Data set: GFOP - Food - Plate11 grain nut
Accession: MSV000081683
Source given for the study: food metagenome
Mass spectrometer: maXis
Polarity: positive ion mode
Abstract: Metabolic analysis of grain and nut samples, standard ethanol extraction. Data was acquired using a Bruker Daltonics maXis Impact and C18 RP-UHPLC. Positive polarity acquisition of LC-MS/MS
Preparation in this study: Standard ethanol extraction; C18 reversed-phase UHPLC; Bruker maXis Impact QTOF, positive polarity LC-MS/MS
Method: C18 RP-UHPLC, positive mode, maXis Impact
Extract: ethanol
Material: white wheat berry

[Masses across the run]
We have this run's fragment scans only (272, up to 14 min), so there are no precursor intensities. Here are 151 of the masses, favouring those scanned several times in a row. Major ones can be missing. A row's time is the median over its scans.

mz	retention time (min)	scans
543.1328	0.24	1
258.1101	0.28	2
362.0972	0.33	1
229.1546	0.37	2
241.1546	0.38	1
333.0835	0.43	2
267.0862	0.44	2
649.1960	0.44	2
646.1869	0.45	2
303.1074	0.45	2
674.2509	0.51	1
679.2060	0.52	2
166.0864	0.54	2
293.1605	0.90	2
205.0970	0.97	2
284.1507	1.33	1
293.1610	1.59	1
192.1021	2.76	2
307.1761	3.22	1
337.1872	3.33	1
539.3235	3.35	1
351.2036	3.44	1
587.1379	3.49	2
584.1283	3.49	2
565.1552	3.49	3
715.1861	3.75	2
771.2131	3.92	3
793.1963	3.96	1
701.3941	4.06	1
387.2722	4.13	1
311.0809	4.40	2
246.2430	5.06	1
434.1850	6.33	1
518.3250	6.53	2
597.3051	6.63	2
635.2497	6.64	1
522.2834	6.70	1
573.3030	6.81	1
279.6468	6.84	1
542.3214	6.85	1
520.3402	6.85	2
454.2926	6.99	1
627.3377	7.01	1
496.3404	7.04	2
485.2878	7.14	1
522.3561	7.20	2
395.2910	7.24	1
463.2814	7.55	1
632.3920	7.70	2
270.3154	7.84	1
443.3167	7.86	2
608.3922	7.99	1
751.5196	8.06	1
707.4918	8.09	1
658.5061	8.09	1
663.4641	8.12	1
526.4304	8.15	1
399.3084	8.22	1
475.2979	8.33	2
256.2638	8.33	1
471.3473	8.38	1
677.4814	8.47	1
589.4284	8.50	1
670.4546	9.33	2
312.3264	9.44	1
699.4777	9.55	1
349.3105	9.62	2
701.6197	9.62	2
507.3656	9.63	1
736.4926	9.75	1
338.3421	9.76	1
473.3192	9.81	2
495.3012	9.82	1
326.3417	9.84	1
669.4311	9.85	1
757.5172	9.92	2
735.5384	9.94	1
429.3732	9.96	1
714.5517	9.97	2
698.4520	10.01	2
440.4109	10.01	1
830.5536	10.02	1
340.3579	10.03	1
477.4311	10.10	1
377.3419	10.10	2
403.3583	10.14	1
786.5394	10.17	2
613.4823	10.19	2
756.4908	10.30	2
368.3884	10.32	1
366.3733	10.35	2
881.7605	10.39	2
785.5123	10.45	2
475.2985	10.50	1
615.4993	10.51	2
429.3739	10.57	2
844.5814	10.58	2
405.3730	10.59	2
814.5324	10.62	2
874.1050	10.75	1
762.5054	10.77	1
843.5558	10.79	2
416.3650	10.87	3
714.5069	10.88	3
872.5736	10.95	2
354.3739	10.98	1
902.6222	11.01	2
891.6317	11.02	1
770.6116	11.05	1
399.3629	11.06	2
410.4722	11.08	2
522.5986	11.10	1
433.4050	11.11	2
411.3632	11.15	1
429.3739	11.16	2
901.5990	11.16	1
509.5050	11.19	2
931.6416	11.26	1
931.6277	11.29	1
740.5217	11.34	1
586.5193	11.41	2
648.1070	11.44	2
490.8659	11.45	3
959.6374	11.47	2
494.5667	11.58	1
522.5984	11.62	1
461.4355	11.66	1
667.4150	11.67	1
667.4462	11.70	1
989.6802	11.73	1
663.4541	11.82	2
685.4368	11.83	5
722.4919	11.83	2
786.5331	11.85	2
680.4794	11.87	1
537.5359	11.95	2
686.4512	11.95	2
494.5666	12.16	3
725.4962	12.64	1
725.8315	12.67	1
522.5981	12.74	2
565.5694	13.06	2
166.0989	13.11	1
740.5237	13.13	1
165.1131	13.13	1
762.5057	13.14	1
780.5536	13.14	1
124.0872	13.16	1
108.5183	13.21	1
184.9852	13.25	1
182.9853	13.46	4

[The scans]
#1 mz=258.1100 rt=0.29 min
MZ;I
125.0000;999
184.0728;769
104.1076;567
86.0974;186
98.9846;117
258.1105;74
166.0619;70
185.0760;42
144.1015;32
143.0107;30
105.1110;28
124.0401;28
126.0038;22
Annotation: Glycero-3-phosphocholine, C8H20NO6P, [M+H]+, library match (level 2). SMILES O=P([O-])(OCC[N+](C)(C)C)OCC(O)CO.
Annotated peaks: m/z 86.0974 C5H12N+ (C3H9O6P lost) | m/z 98.9846 H4O4P+ (C8H17NO2 lost) | m/z 104.1076 C5H14NO+ choline | m/z 125.0000 C2H6O4P+ (C6H15NO2 lost) | m/z 258.1105 C8H21NO6P+ precursor

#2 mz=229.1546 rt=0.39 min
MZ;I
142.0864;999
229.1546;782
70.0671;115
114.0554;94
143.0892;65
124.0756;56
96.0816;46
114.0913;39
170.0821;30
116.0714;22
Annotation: [M]+ of C11H21N2O3; best candidate, uncertain: Tmap, CC(C(=O)N1CCCC1C(=O)[O-])[N+](C)(C)C.
Annotated peaks: m/z 96.0816 C6H10N+ (C5H11NO3 lost) | m/z 114.0554 C5H8NO2+ (C6H13NO lost) | m/z 124.0756 C7H10NO+ (C4H11NO2 lost) | m/z 142.0864 C7H12NO2+ (C4H9NO lost) | m/z 229.1546 C11H21N2O3+ precursor
Structure candidates, most likely first: Tmap, CC(C(=O)N1CCCC1C(=O)[O-])[N+](C)(C)C as [M]+ 69% | C[N+](C)(C)CCC(=O)N1CCCC1C(=O)O as [M]+ (in silico) 3% | not listed 28%

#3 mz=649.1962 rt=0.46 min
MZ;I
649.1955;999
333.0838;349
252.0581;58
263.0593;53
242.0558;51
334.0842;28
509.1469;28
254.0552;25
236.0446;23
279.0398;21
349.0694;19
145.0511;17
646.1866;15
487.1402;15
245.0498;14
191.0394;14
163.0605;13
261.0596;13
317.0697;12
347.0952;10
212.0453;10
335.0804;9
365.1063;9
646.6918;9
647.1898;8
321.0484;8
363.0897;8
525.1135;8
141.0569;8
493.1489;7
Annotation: [M+Na]+ of C25H38O18; a weak lead is COc1cc(OC2OC(COC3OC(COC4OC(CO)C(O)C(O)C4O)C(O)C(O)C3O)C(O)C(O)C2O)ccc1O or something close to it.
Annotated peaks: m/z 145.0511 C6H9O4+ | m/z 242.0558 C12H11NaO4+• | m/z 333.0838 C13H17O10+

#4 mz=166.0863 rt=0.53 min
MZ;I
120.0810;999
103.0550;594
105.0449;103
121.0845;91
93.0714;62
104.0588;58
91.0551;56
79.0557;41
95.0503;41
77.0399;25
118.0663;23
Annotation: [M+H]+ of Phenylalanine (C9H11NO2); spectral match. NC(Cc1ccccc1)C(=O)O.
Annotated peaks: m/z 91.0551 C7H7+ benzyl/tropylium | m/z 95.0503 C6H7O+ (C3H5NO lost) | m/z 103.0550 C8H7+ (CH5NO2 lost) | m/z 118.0663 C8H8N+ (CH4O2 lost) | m/z 120.0810 C8H10N+ phenylalanine immonium

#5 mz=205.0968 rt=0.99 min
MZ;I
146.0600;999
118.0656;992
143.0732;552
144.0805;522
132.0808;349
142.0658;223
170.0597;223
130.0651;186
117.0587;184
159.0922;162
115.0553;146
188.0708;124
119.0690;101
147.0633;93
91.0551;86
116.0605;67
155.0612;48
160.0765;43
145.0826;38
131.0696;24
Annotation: Level 2: Tryptophan | C11H12N2O2 | [M+H]+ | NC(Cc1c[nH]c2ccccc12)C(=O)O.
Annotated peaks: m/z 91.0551 C7H7+ (C4H6N2O2 lost) | m/z 115.0553 C9H7+ (C2H6N2O2 lost) | m/z 117.0587 C8H7N+• | m/z 118.0656 C8H8N+ (*c1c[nH]c2ccccc12) | m/z 130.0651 C9H8N+ indolylmethyl (quinolinium) | m/z 132.0808 C9H10N+ (*Cc1c[nH]c2ccccc12) | m/z 142.0658 C10H8N+ (CH5NO2 lost) | m/z 143.0732 C10H9N+• | m/z 144.0805 C10H10N+ (CH3NO2 lost) | m/z 146.0600 C9H8NO+ (C2H5NO lost) | m/z 159.0922 C10H11N2+ tryptophan immonium | m/z 188.0708 C11H10NO2+ (NH3 lost)

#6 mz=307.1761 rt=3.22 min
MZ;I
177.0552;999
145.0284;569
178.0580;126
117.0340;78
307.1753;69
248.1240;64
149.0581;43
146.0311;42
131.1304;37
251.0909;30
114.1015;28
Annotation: C15H22N4O3, seen as [M+H]+. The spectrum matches Feruloyl agmatine, COc1cc(C=CC(=O)NCCCCN=C(N)N)ccc1O (MSI level 2).
Annotated peaks: m/z 117.0340 C8H5O+ (C7H18N4O2 lost) | m/z 131.1304 C5H15N4+ (*NCCCCN=C(N)N) | m/z 145.0284 C9H5O2+ (C6H18N4O lost) | m/z 177.0552 C10H9O3+ feruloyl acylium | m/z 307.1753 C15H23N4O3+ precursor

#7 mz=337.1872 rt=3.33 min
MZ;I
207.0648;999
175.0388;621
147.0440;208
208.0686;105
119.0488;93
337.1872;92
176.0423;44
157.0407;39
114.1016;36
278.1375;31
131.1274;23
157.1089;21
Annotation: [M+H]+ of C16H24N4O4; best candidate, uncertain: Sinapoylagmatine, COc1cc(C=CC(=O)NCCCCN=C(N)N)cc(OC)c1O.
Annotated peaks: m/z 119.0488 C8H7O+ | m/z 147.0440 C9H7O2+ (C7H18N4O2 lost) | m/z 175.0388 C10H7O3+ (C6H18N4O lost) | m/z 207.0648 C9H9N3O3+• | m/z 337.1872 C16H25N4O4+ precursor
Structure candidates for C16H24N4O4 [M+H]+, most likely first: Sinapoylagmatine, COc1cc(C=CC(=O)NCCCCN=C(N)N)cc(OC)c1O 66% | not listed 34%

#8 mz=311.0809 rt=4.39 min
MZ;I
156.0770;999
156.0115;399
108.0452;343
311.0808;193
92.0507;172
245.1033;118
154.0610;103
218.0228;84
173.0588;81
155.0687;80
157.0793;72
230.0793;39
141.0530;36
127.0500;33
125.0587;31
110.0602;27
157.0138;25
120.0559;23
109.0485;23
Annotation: Likely Sulfadimethoxine, COc1cc(NS(=O)(=O)c2ccc(N)cc2)nc(OC)n1 (C12H14N4O4S, [M+H]+).
Annotated peaks: m/z 92.0507 C6H6N+ (*c1ccc(N)cc1) | m/z 108.0452 C6H6NO+ | m/z 154.0610 C6H8N3O2+ (*Nc1cc(OC)nc(OC)n1) | m/z 156.0115 C6H6NO2S+ (*S(=O)(=O)c1ccc(N)cc1) | m/z 156.0770 C6H10N3O2+ (*Nc1cc(OC)nc(OC)n1) | m/z 245.1033 C12H13N4O2+ (H2O2S lost) | m/z 311.0808 C12H15N4O4S+ precursor
Structure candidates for C12H14N4O4S [M+H]+, most likely first: Sulfadimethoxine, COc1cc(NS(=O)(=O)c2ccc(N)cc2)nc(OC)n1 79% | sulphamoprine, COc1cc(OC)nc(NS(=O)(=O)c2ccc(N)cc2)n1 9% | Sulfadoxine, COc1ncnc(NS(=O)(=O)c2ccc(N)cc2)c1OC 5% | not listed 7%

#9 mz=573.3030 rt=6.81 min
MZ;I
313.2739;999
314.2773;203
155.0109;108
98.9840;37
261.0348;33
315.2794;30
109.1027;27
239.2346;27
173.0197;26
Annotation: Probably LPI 16:0, C25H49O12P, as [M+H]+.
Annotated peaks: m/z 155.0109 C3H8O5P+ | m/z 313.2739 C19H37O3+

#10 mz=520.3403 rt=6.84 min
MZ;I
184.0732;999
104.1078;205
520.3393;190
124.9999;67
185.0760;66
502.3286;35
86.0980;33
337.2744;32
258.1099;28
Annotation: lysophosphatidylcholine; LPC 18:2; C26H50NO7P; [M+H]+.
Annotated peaks: m/z 104.1078 C5H14NO+ | m/z 124.9999 C2H6O4P+ | m/z 184.0732 C5H15NO4P+ | m/z 520.3393 C26H51NO7P+ precursor

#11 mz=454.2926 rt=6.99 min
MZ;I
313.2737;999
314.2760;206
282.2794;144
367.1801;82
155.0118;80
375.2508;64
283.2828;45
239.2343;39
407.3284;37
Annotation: lysophosphatidylethanolamine; LPE 16:0; C21H44NO7P; [M+H]+.
Annotated peaks: m/z 155.0118 C3H8O5P+ | m/z 282.2794 C18H36NO+ (C3H9O6P lost)

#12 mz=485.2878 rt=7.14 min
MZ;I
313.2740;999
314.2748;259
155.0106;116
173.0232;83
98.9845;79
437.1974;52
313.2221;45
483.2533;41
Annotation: Probably LPG 16:0, C22H45O9P, as [M+H]+.
Annotated peaks: m/z 98.9845 H4O4P+ | m/z 155.0106 C3H8O5P+ | m/z 313.2740 C19H37O3+ (C3H9O6P lost)

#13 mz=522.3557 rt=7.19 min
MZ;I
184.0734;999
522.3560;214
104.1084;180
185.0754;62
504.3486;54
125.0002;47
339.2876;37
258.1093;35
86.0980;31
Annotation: [M+H]+ of LPC 18:1, C26H52NO7P (rule-based lipid annotation).
Annotated peaks: m/z 125.0002 C2H6O4P+ | m/z 184.0734 C5H15NO4P+ | m/z 504.3486 C26H51NO6P+ (H2O lost) | m/z 522.3560 C26H53NO7P+ precursor

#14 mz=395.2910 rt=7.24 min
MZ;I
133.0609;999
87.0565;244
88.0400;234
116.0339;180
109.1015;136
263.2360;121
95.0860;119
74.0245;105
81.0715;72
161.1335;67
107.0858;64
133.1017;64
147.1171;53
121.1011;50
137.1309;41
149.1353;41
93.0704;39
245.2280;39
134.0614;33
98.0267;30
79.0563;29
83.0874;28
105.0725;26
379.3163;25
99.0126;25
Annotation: [M+H]+ of FA 18:2 amide of asparagine, C22H38N2O4; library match, given at the level the spectrum supports.
Annotated peaks: m/z 87.0565 C3H7N2O+ | m/z 88.0400 C3H6NO2+ | m/z 93.0704 C7H9+ | m/z 95.0860 C7H11+ | m/z 107.0858 C8H11+ | m/z 109.1015 C8H13+ | m/z 116.0339 C4H6NO3+ | m/z 121.1011 C9H13+ | m/z 133.0609 C4H9N2O3+ | m/z 133.1017 C10H13+ | m/z 147.1171 C11H15+ | m/z 161.1335 C12H17+ | m/z 245.2280 C18H29+ (C4H10N2O4 lost)

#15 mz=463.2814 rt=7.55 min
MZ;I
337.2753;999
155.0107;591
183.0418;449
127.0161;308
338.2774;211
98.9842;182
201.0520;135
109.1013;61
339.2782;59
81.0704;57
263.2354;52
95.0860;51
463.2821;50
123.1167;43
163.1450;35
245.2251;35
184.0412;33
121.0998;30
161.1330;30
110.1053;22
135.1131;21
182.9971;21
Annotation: [M+H]+ of C23H43O7P; a weak lead is CCCCCC=CCC=CCCCCCCCC(=O)OCC(O)COP(=O)(O)OCC or something close to it. Likely class: Glycerophospholipids.
Annotated peaks: m/z 81.0704 C6H9+ | m/z 95.0860 C7H11+ | m/z 98.9842 H4O4P+ | m/z 109.1013 C8H13+ | m/z 123.1167 C9H15+ | m/z 127.0161 C2H8O4P+ | m/z 155.0107 C3H8O5P+ | m/z 183.0418 C5H12O5P+ | m/z 337.2753 C21H37O3+ (C2H7O4P lost) | m/z 463.2821 C23H44O7P+ precursor
Structure candidates for C23H43O7P [M+H]+, most likely first: CCCCCC=CCC=CCCCCCCCC(=O)OCC(O)COP(=O)(O)OCC 41% | CCCCCC=CCC=CCCCCCCCC(=O)OC(CO)COP(=O)(O)OCC (in silico) 5% | not listed 54%

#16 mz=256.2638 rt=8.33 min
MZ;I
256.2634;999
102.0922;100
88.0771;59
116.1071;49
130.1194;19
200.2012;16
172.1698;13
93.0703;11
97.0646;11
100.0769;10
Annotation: [M+H]+ of C16H33NO; probably amylamine-C11:0, CCCCCCCCCCC(=O)NCCCCC or a near isomer.
Annotated peaks: m/z 93.0703 C7H9+ | m/z 97.0646 C6H9O+ | m/z 100.0769 C5H10NO+ (C11H24 lost) | m/z 102.0922 C5H12NO+ (C11H22 lost) | m/z 116.1071 C6H14NO+ (C10H20 lost) | m/z 172.1698 C10H22NO+ (C6H12 lost) | m/z 200.2012 C12H26NO+ (C4H8 lost) | m/z 256.2634 C16H34NO+ precursor

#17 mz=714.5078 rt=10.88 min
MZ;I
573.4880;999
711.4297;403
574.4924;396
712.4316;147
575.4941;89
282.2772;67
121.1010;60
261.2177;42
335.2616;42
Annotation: [M+H]+ of PE 34:3, C39H72NO8P (rule-based lipid annotation).
Annotated peaks: m/z 121.1010 C9H13+ | m/z 573.4880 C37H65O4+ (C2H8NO4P lost)

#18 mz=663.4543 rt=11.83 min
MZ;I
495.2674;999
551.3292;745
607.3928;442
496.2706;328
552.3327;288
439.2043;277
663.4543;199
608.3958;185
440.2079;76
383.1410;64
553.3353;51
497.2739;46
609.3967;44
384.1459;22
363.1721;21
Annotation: [M+H]+ of Tris(2,4-di-tert-butylphenyl)phosphate (C42H63O4P); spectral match. CC(C)(C)c1cc(C(C)(C)C)ccc1OP(=O)(Oc1ccc(C(C)(C)C)cc1C(C)(C)C)Oc1ccc(C(C)(C)C)cc1C(C)(C)C.
Annotated peaks: m/z 383.1410 C22H24O4P+ | m/z 439.2043 C26H32O4P+ | m/z 495.2674 C30H40O4P+ (C12H24 lost) | m/z 551.3292 C34H48O4P+ (C8H16 lost) | m/z 607.3928 C38H56O4P+ (C4H8 lost) | m/z 663.4543 C42H64O4P+ precursor

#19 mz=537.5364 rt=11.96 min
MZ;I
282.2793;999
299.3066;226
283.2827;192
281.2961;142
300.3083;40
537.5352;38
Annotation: [M+H]+ of C34H68N2O2; a weak lead is N-[2-(hexadecanoylamino)ethyl]hexadecanamide, CCCCCCCCCCCCCCCC(=O)NCCNC(=O)CCCCCCCCCCCCCCC or something close to it.
Annotated peaks: m/z 281.2961 C18H37N2+ | m/z 282.2793 C18H36NO+ | m/z 299.3066 C18H39N2O+ | m/z 537.5352 C34H69N2O2+ precursor

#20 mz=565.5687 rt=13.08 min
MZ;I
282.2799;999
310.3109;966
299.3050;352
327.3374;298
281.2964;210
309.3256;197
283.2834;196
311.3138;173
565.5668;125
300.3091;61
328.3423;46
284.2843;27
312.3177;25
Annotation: [M+H]+ of C36H72N2O2; probably N-[2-(hexadecanoylamino)ethyl]octadecanamide, CCCCCCCCCCCCCCCCCC(=O)NCCNC(=O)CCCCCCCCCCCCCCC or a near isomer. Likely class: Fatty Acyls.
Annotated peaks: m/z 281.2964 C18H37N2+ | m/z 282.2799 C18H36NO+ | m/z 310.3109 C20H40NO+ | m/z 327.3374 C20H43N2O+ | m/z 565.5668 C36H73N2O2+ precursor

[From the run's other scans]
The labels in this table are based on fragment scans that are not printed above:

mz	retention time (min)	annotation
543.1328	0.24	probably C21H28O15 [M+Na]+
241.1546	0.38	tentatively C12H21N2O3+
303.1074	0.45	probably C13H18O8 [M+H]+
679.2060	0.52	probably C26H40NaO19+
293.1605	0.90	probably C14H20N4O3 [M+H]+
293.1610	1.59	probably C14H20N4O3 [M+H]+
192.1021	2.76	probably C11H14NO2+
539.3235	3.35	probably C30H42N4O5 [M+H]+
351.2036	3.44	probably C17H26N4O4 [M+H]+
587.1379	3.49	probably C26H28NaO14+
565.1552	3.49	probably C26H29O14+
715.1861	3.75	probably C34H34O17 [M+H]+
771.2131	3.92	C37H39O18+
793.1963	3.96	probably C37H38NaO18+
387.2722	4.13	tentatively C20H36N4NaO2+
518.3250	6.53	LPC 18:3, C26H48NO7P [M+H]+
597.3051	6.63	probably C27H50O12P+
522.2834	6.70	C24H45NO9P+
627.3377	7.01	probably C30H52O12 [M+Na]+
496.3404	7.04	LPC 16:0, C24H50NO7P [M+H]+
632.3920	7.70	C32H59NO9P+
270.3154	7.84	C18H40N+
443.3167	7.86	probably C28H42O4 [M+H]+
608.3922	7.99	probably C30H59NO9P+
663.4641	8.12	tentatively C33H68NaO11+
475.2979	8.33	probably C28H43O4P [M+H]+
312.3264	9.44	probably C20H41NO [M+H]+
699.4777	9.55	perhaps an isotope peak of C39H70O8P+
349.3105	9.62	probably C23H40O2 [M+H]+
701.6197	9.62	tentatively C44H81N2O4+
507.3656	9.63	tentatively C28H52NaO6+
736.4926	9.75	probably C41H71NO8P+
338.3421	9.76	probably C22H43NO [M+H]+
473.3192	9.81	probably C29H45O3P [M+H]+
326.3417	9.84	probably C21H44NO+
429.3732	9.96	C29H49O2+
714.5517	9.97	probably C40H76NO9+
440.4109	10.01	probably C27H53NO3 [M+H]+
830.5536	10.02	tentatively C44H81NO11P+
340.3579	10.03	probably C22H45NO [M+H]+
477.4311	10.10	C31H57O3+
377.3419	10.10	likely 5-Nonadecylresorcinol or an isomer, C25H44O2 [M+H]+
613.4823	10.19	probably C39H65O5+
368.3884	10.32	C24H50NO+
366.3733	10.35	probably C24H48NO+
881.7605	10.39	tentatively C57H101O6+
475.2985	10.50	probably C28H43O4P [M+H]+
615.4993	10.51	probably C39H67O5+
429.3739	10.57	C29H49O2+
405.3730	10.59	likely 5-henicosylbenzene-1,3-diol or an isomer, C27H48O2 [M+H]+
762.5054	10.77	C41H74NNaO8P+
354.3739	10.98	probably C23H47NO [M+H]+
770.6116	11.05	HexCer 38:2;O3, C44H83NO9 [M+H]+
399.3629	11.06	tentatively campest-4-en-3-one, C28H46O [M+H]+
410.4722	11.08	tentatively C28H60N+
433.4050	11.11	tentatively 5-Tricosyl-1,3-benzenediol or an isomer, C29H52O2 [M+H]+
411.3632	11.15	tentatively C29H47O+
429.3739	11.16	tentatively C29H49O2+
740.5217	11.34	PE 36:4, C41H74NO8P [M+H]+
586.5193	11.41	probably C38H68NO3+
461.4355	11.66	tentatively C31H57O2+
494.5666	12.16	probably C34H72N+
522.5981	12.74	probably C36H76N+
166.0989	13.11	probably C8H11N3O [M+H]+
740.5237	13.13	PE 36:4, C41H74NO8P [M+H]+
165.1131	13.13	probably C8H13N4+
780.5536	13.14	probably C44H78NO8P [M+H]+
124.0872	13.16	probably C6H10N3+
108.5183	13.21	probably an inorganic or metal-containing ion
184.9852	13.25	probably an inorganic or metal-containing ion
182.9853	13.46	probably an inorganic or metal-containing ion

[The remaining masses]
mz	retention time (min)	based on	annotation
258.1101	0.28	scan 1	putatively Glycero-3-phosphocholine, C8H20NO6P [M+H]+
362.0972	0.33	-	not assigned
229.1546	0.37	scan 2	tentatively Tmap, C11H21N2O3 [M]+
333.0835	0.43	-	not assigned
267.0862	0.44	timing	probably [M+H-2H2O]+ of the molecule that gives 303.1074 (C13H18O8)
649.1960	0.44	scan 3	tentatively COc1cc(OC2OC(COC3OC(COC4OC(CO)C(O)C(O)C4O)C(O)C(O)C3O)C(O)C(O)C2O)ccc1O or an isomer, C25H38O18 [M+Na]+
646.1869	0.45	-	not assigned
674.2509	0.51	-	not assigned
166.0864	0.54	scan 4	putatively Phenylalanine, C9H11NO2 [M+H]+
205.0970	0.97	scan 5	putatively Tryptophan, C11H12N2O2 [M+H]+
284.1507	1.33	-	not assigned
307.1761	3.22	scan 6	putatively Feruloyl agmatine, C15H22N4O3 [M+H]+
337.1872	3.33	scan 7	tentatively Sinapoylagmatine, C16H24N4O4 [M+H]+
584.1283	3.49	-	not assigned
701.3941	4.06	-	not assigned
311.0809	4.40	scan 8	likely Sulfadimethoxine, C12H14N4O4S [M+H]+, often an added standard
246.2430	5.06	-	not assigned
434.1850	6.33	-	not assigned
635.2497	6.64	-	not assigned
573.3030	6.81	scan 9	likely LPI 16:0, C25H49O12P [M+H]+
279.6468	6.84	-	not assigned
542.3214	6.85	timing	probably [M+Na]+ of the molecule that gives 520.3402 (LPC 18:2)
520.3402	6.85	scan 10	LPC 18:2, C26H50NO7P [M+H]+
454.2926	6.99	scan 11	LPE 16:0, C21H44NO7P [M+H]+
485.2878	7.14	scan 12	likely LPG 16:0, C22H45O9P [M+H]+
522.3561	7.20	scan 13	LPC 18:1, C26H52NO7P [M+H]+
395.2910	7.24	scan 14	putatively FA 18:2 amide of asparagine, C22H38N2O4 [M+H]+
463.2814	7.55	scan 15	tentatively CCCCCC=CCC=CCCCCCCCC(=O)OCC(O)COP(=O)(O)OCC or an isomer, C23H43O7P [M+H]+
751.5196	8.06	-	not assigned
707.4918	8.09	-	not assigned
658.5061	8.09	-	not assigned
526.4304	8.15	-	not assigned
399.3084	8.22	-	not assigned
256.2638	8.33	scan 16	likely amylamine-C11:0 or an isomer, C16H33NO [M+H]+
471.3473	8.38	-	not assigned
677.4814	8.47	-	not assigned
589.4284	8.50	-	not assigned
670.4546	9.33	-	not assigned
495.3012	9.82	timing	probably [M+Na]+ of the molecule that gives 473.3192 (C29H45O3P)
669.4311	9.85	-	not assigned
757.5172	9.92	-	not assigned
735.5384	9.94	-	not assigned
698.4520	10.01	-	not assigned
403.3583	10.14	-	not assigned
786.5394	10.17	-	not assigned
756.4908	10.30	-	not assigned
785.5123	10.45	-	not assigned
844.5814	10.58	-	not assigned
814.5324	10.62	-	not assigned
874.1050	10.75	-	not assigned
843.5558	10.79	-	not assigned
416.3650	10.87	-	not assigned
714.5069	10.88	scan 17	PE 34:3, C39H72NO8P [M+H]+
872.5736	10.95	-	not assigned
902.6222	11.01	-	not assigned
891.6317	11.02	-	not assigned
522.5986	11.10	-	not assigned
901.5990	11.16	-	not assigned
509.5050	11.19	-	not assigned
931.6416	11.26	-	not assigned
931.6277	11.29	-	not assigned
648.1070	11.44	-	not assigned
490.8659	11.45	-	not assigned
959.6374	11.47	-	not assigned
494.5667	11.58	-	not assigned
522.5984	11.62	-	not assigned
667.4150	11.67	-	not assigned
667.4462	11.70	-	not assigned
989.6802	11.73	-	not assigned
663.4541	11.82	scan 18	putatively Tris(2,4-di-tert-butylphenyl)phosphate, C42H63O4P [M+H]+, usually a lab contaminant
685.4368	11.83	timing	probably [M+Na]+ of the molecule that gives 663.4541 (putatively Tris(2,4-di-tert-butylphenyl)phosphate), usually a lab contaminant
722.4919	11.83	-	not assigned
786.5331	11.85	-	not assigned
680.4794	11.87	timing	probably [M+NH4]+ of the molecule that gives 663.4541 (putatively Tris(2,4-di-tert-butylphenyl)phosphate), usually a lab contaminant
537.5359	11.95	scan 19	tentatively N-[2-(hexadecanoylamino)ethyl]hexadecanamide or an isomer, C34H68N2O2 [M+H]+, usually a lab contaminant
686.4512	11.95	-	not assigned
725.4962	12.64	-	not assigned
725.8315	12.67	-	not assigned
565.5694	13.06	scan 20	likely N-[2-(hexadecanoylamino)ethyl]octadecanamide or an isomer, C36H72N2O2 [M+H]+, usually a lab contaminant
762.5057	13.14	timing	probably [M+Na]+ of the molecule that gives 740.5237 (PE 36:4)

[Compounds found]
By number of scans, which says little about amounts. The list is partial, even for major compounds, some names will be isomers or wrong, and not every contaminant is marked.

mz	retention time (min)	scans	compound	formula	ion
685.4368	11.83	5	putatively Tris(2,4-di-tert-butylphenyl)phosphate, usually a lab contaminant	C42H63O4P	probably [M+Na]+
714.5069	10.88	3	PE 34:3	C39H72NO8P	[M+H]+
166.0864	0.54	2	putatively Phenylalanine	C9H11NO2	[M+H]+
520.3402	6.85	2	LPC 18:2	C26H50NO7P	[M+H]+
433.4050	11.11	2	tentatively 5-Tricosyl-1,3-benzenediol or an isomer	C29H52O2	[M+H]+
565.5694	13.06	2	likely N-[2-(hexadecanoylamino)ethyl]octadecanamide or an isomer, usually a lab contaminant	C36H72N2O2	[M+H]+
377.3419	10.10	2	likely 5-Nonadecylresorcinol or an isomer	C25H44O2	[M+H]+
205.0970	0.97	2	putatively Tryptophan	C11H12N2O2	[M+H]+
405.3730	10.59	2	likely 5-henicosylbenzene-1,3-diol or an isomer	C27H48O2	[M+H]+
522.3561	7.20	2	LPC 18:1	C26H52NO7P	[M+H]+
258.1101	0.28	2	putatively Glycero-3-phosphocholine	C8H20NO6P	[M+H]+
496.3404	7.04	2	LPC 16:0	C24H50NO7P	[M+H]+
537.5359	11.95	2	tentatively N-[2-(hexadecanoylamino)ethyl]hexadecanamide or an isomer, usually a lab contaminant	C34H68N2O2	[M+H]+
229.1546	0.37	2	tentatively Tmap	C11H21N2O3	[M]+
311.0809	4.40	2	likely Sulfadimethoxine, often an added standard	C12H14N4O4S	[M+H]+
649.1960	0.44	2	tentatively COc1cc(OC2OC(COC3OC(COC4OC(CO)C(O)C(O)C4O)C(O)C(O)C3O)C(O)C(O)C2O)ccc1O or an isomer	C25H38O18	[M+Na]+
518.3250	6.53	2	LPC 18:3	C26H48NO7P	[M+H]+
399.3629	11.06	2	tentatively campest-4-en-3-one	C28H46O	[M+H]+
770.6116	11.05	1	HexCer 38:2;O3	C44H83NO9	[M+H]+
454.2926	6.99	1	LPE 16:0	C21H44NO7P	[M+H]+
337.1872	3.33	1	tentatively Sinapoylagmatine	C16H24N4O4	[M+H]+
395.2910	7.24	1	putatively FA 18:2 amide of asparagine	C22H38N2O4	[M+H]+
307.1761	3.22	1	putatively Feruloyl agmatine	C15H22N4O3	[M+H]+
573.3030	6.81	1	likely LPI 16:0	C25H49O12P	[M+H]+
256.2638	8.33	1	likely amylamine-C11:0 or an isomer	C16H33NO	[M+H]+
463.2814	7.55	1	tentatively CCCCCC=CCC=CCCCCCCCC(=O)OCC(O)COP(=O)(O)OCC or an isomer	C23H43O7P	[M+H]+
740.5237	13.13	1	PE 36:4	C41H74NO8P	[M+H]+
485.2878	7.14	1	likely LPG 16:0	C22H45O9P	[M+H]+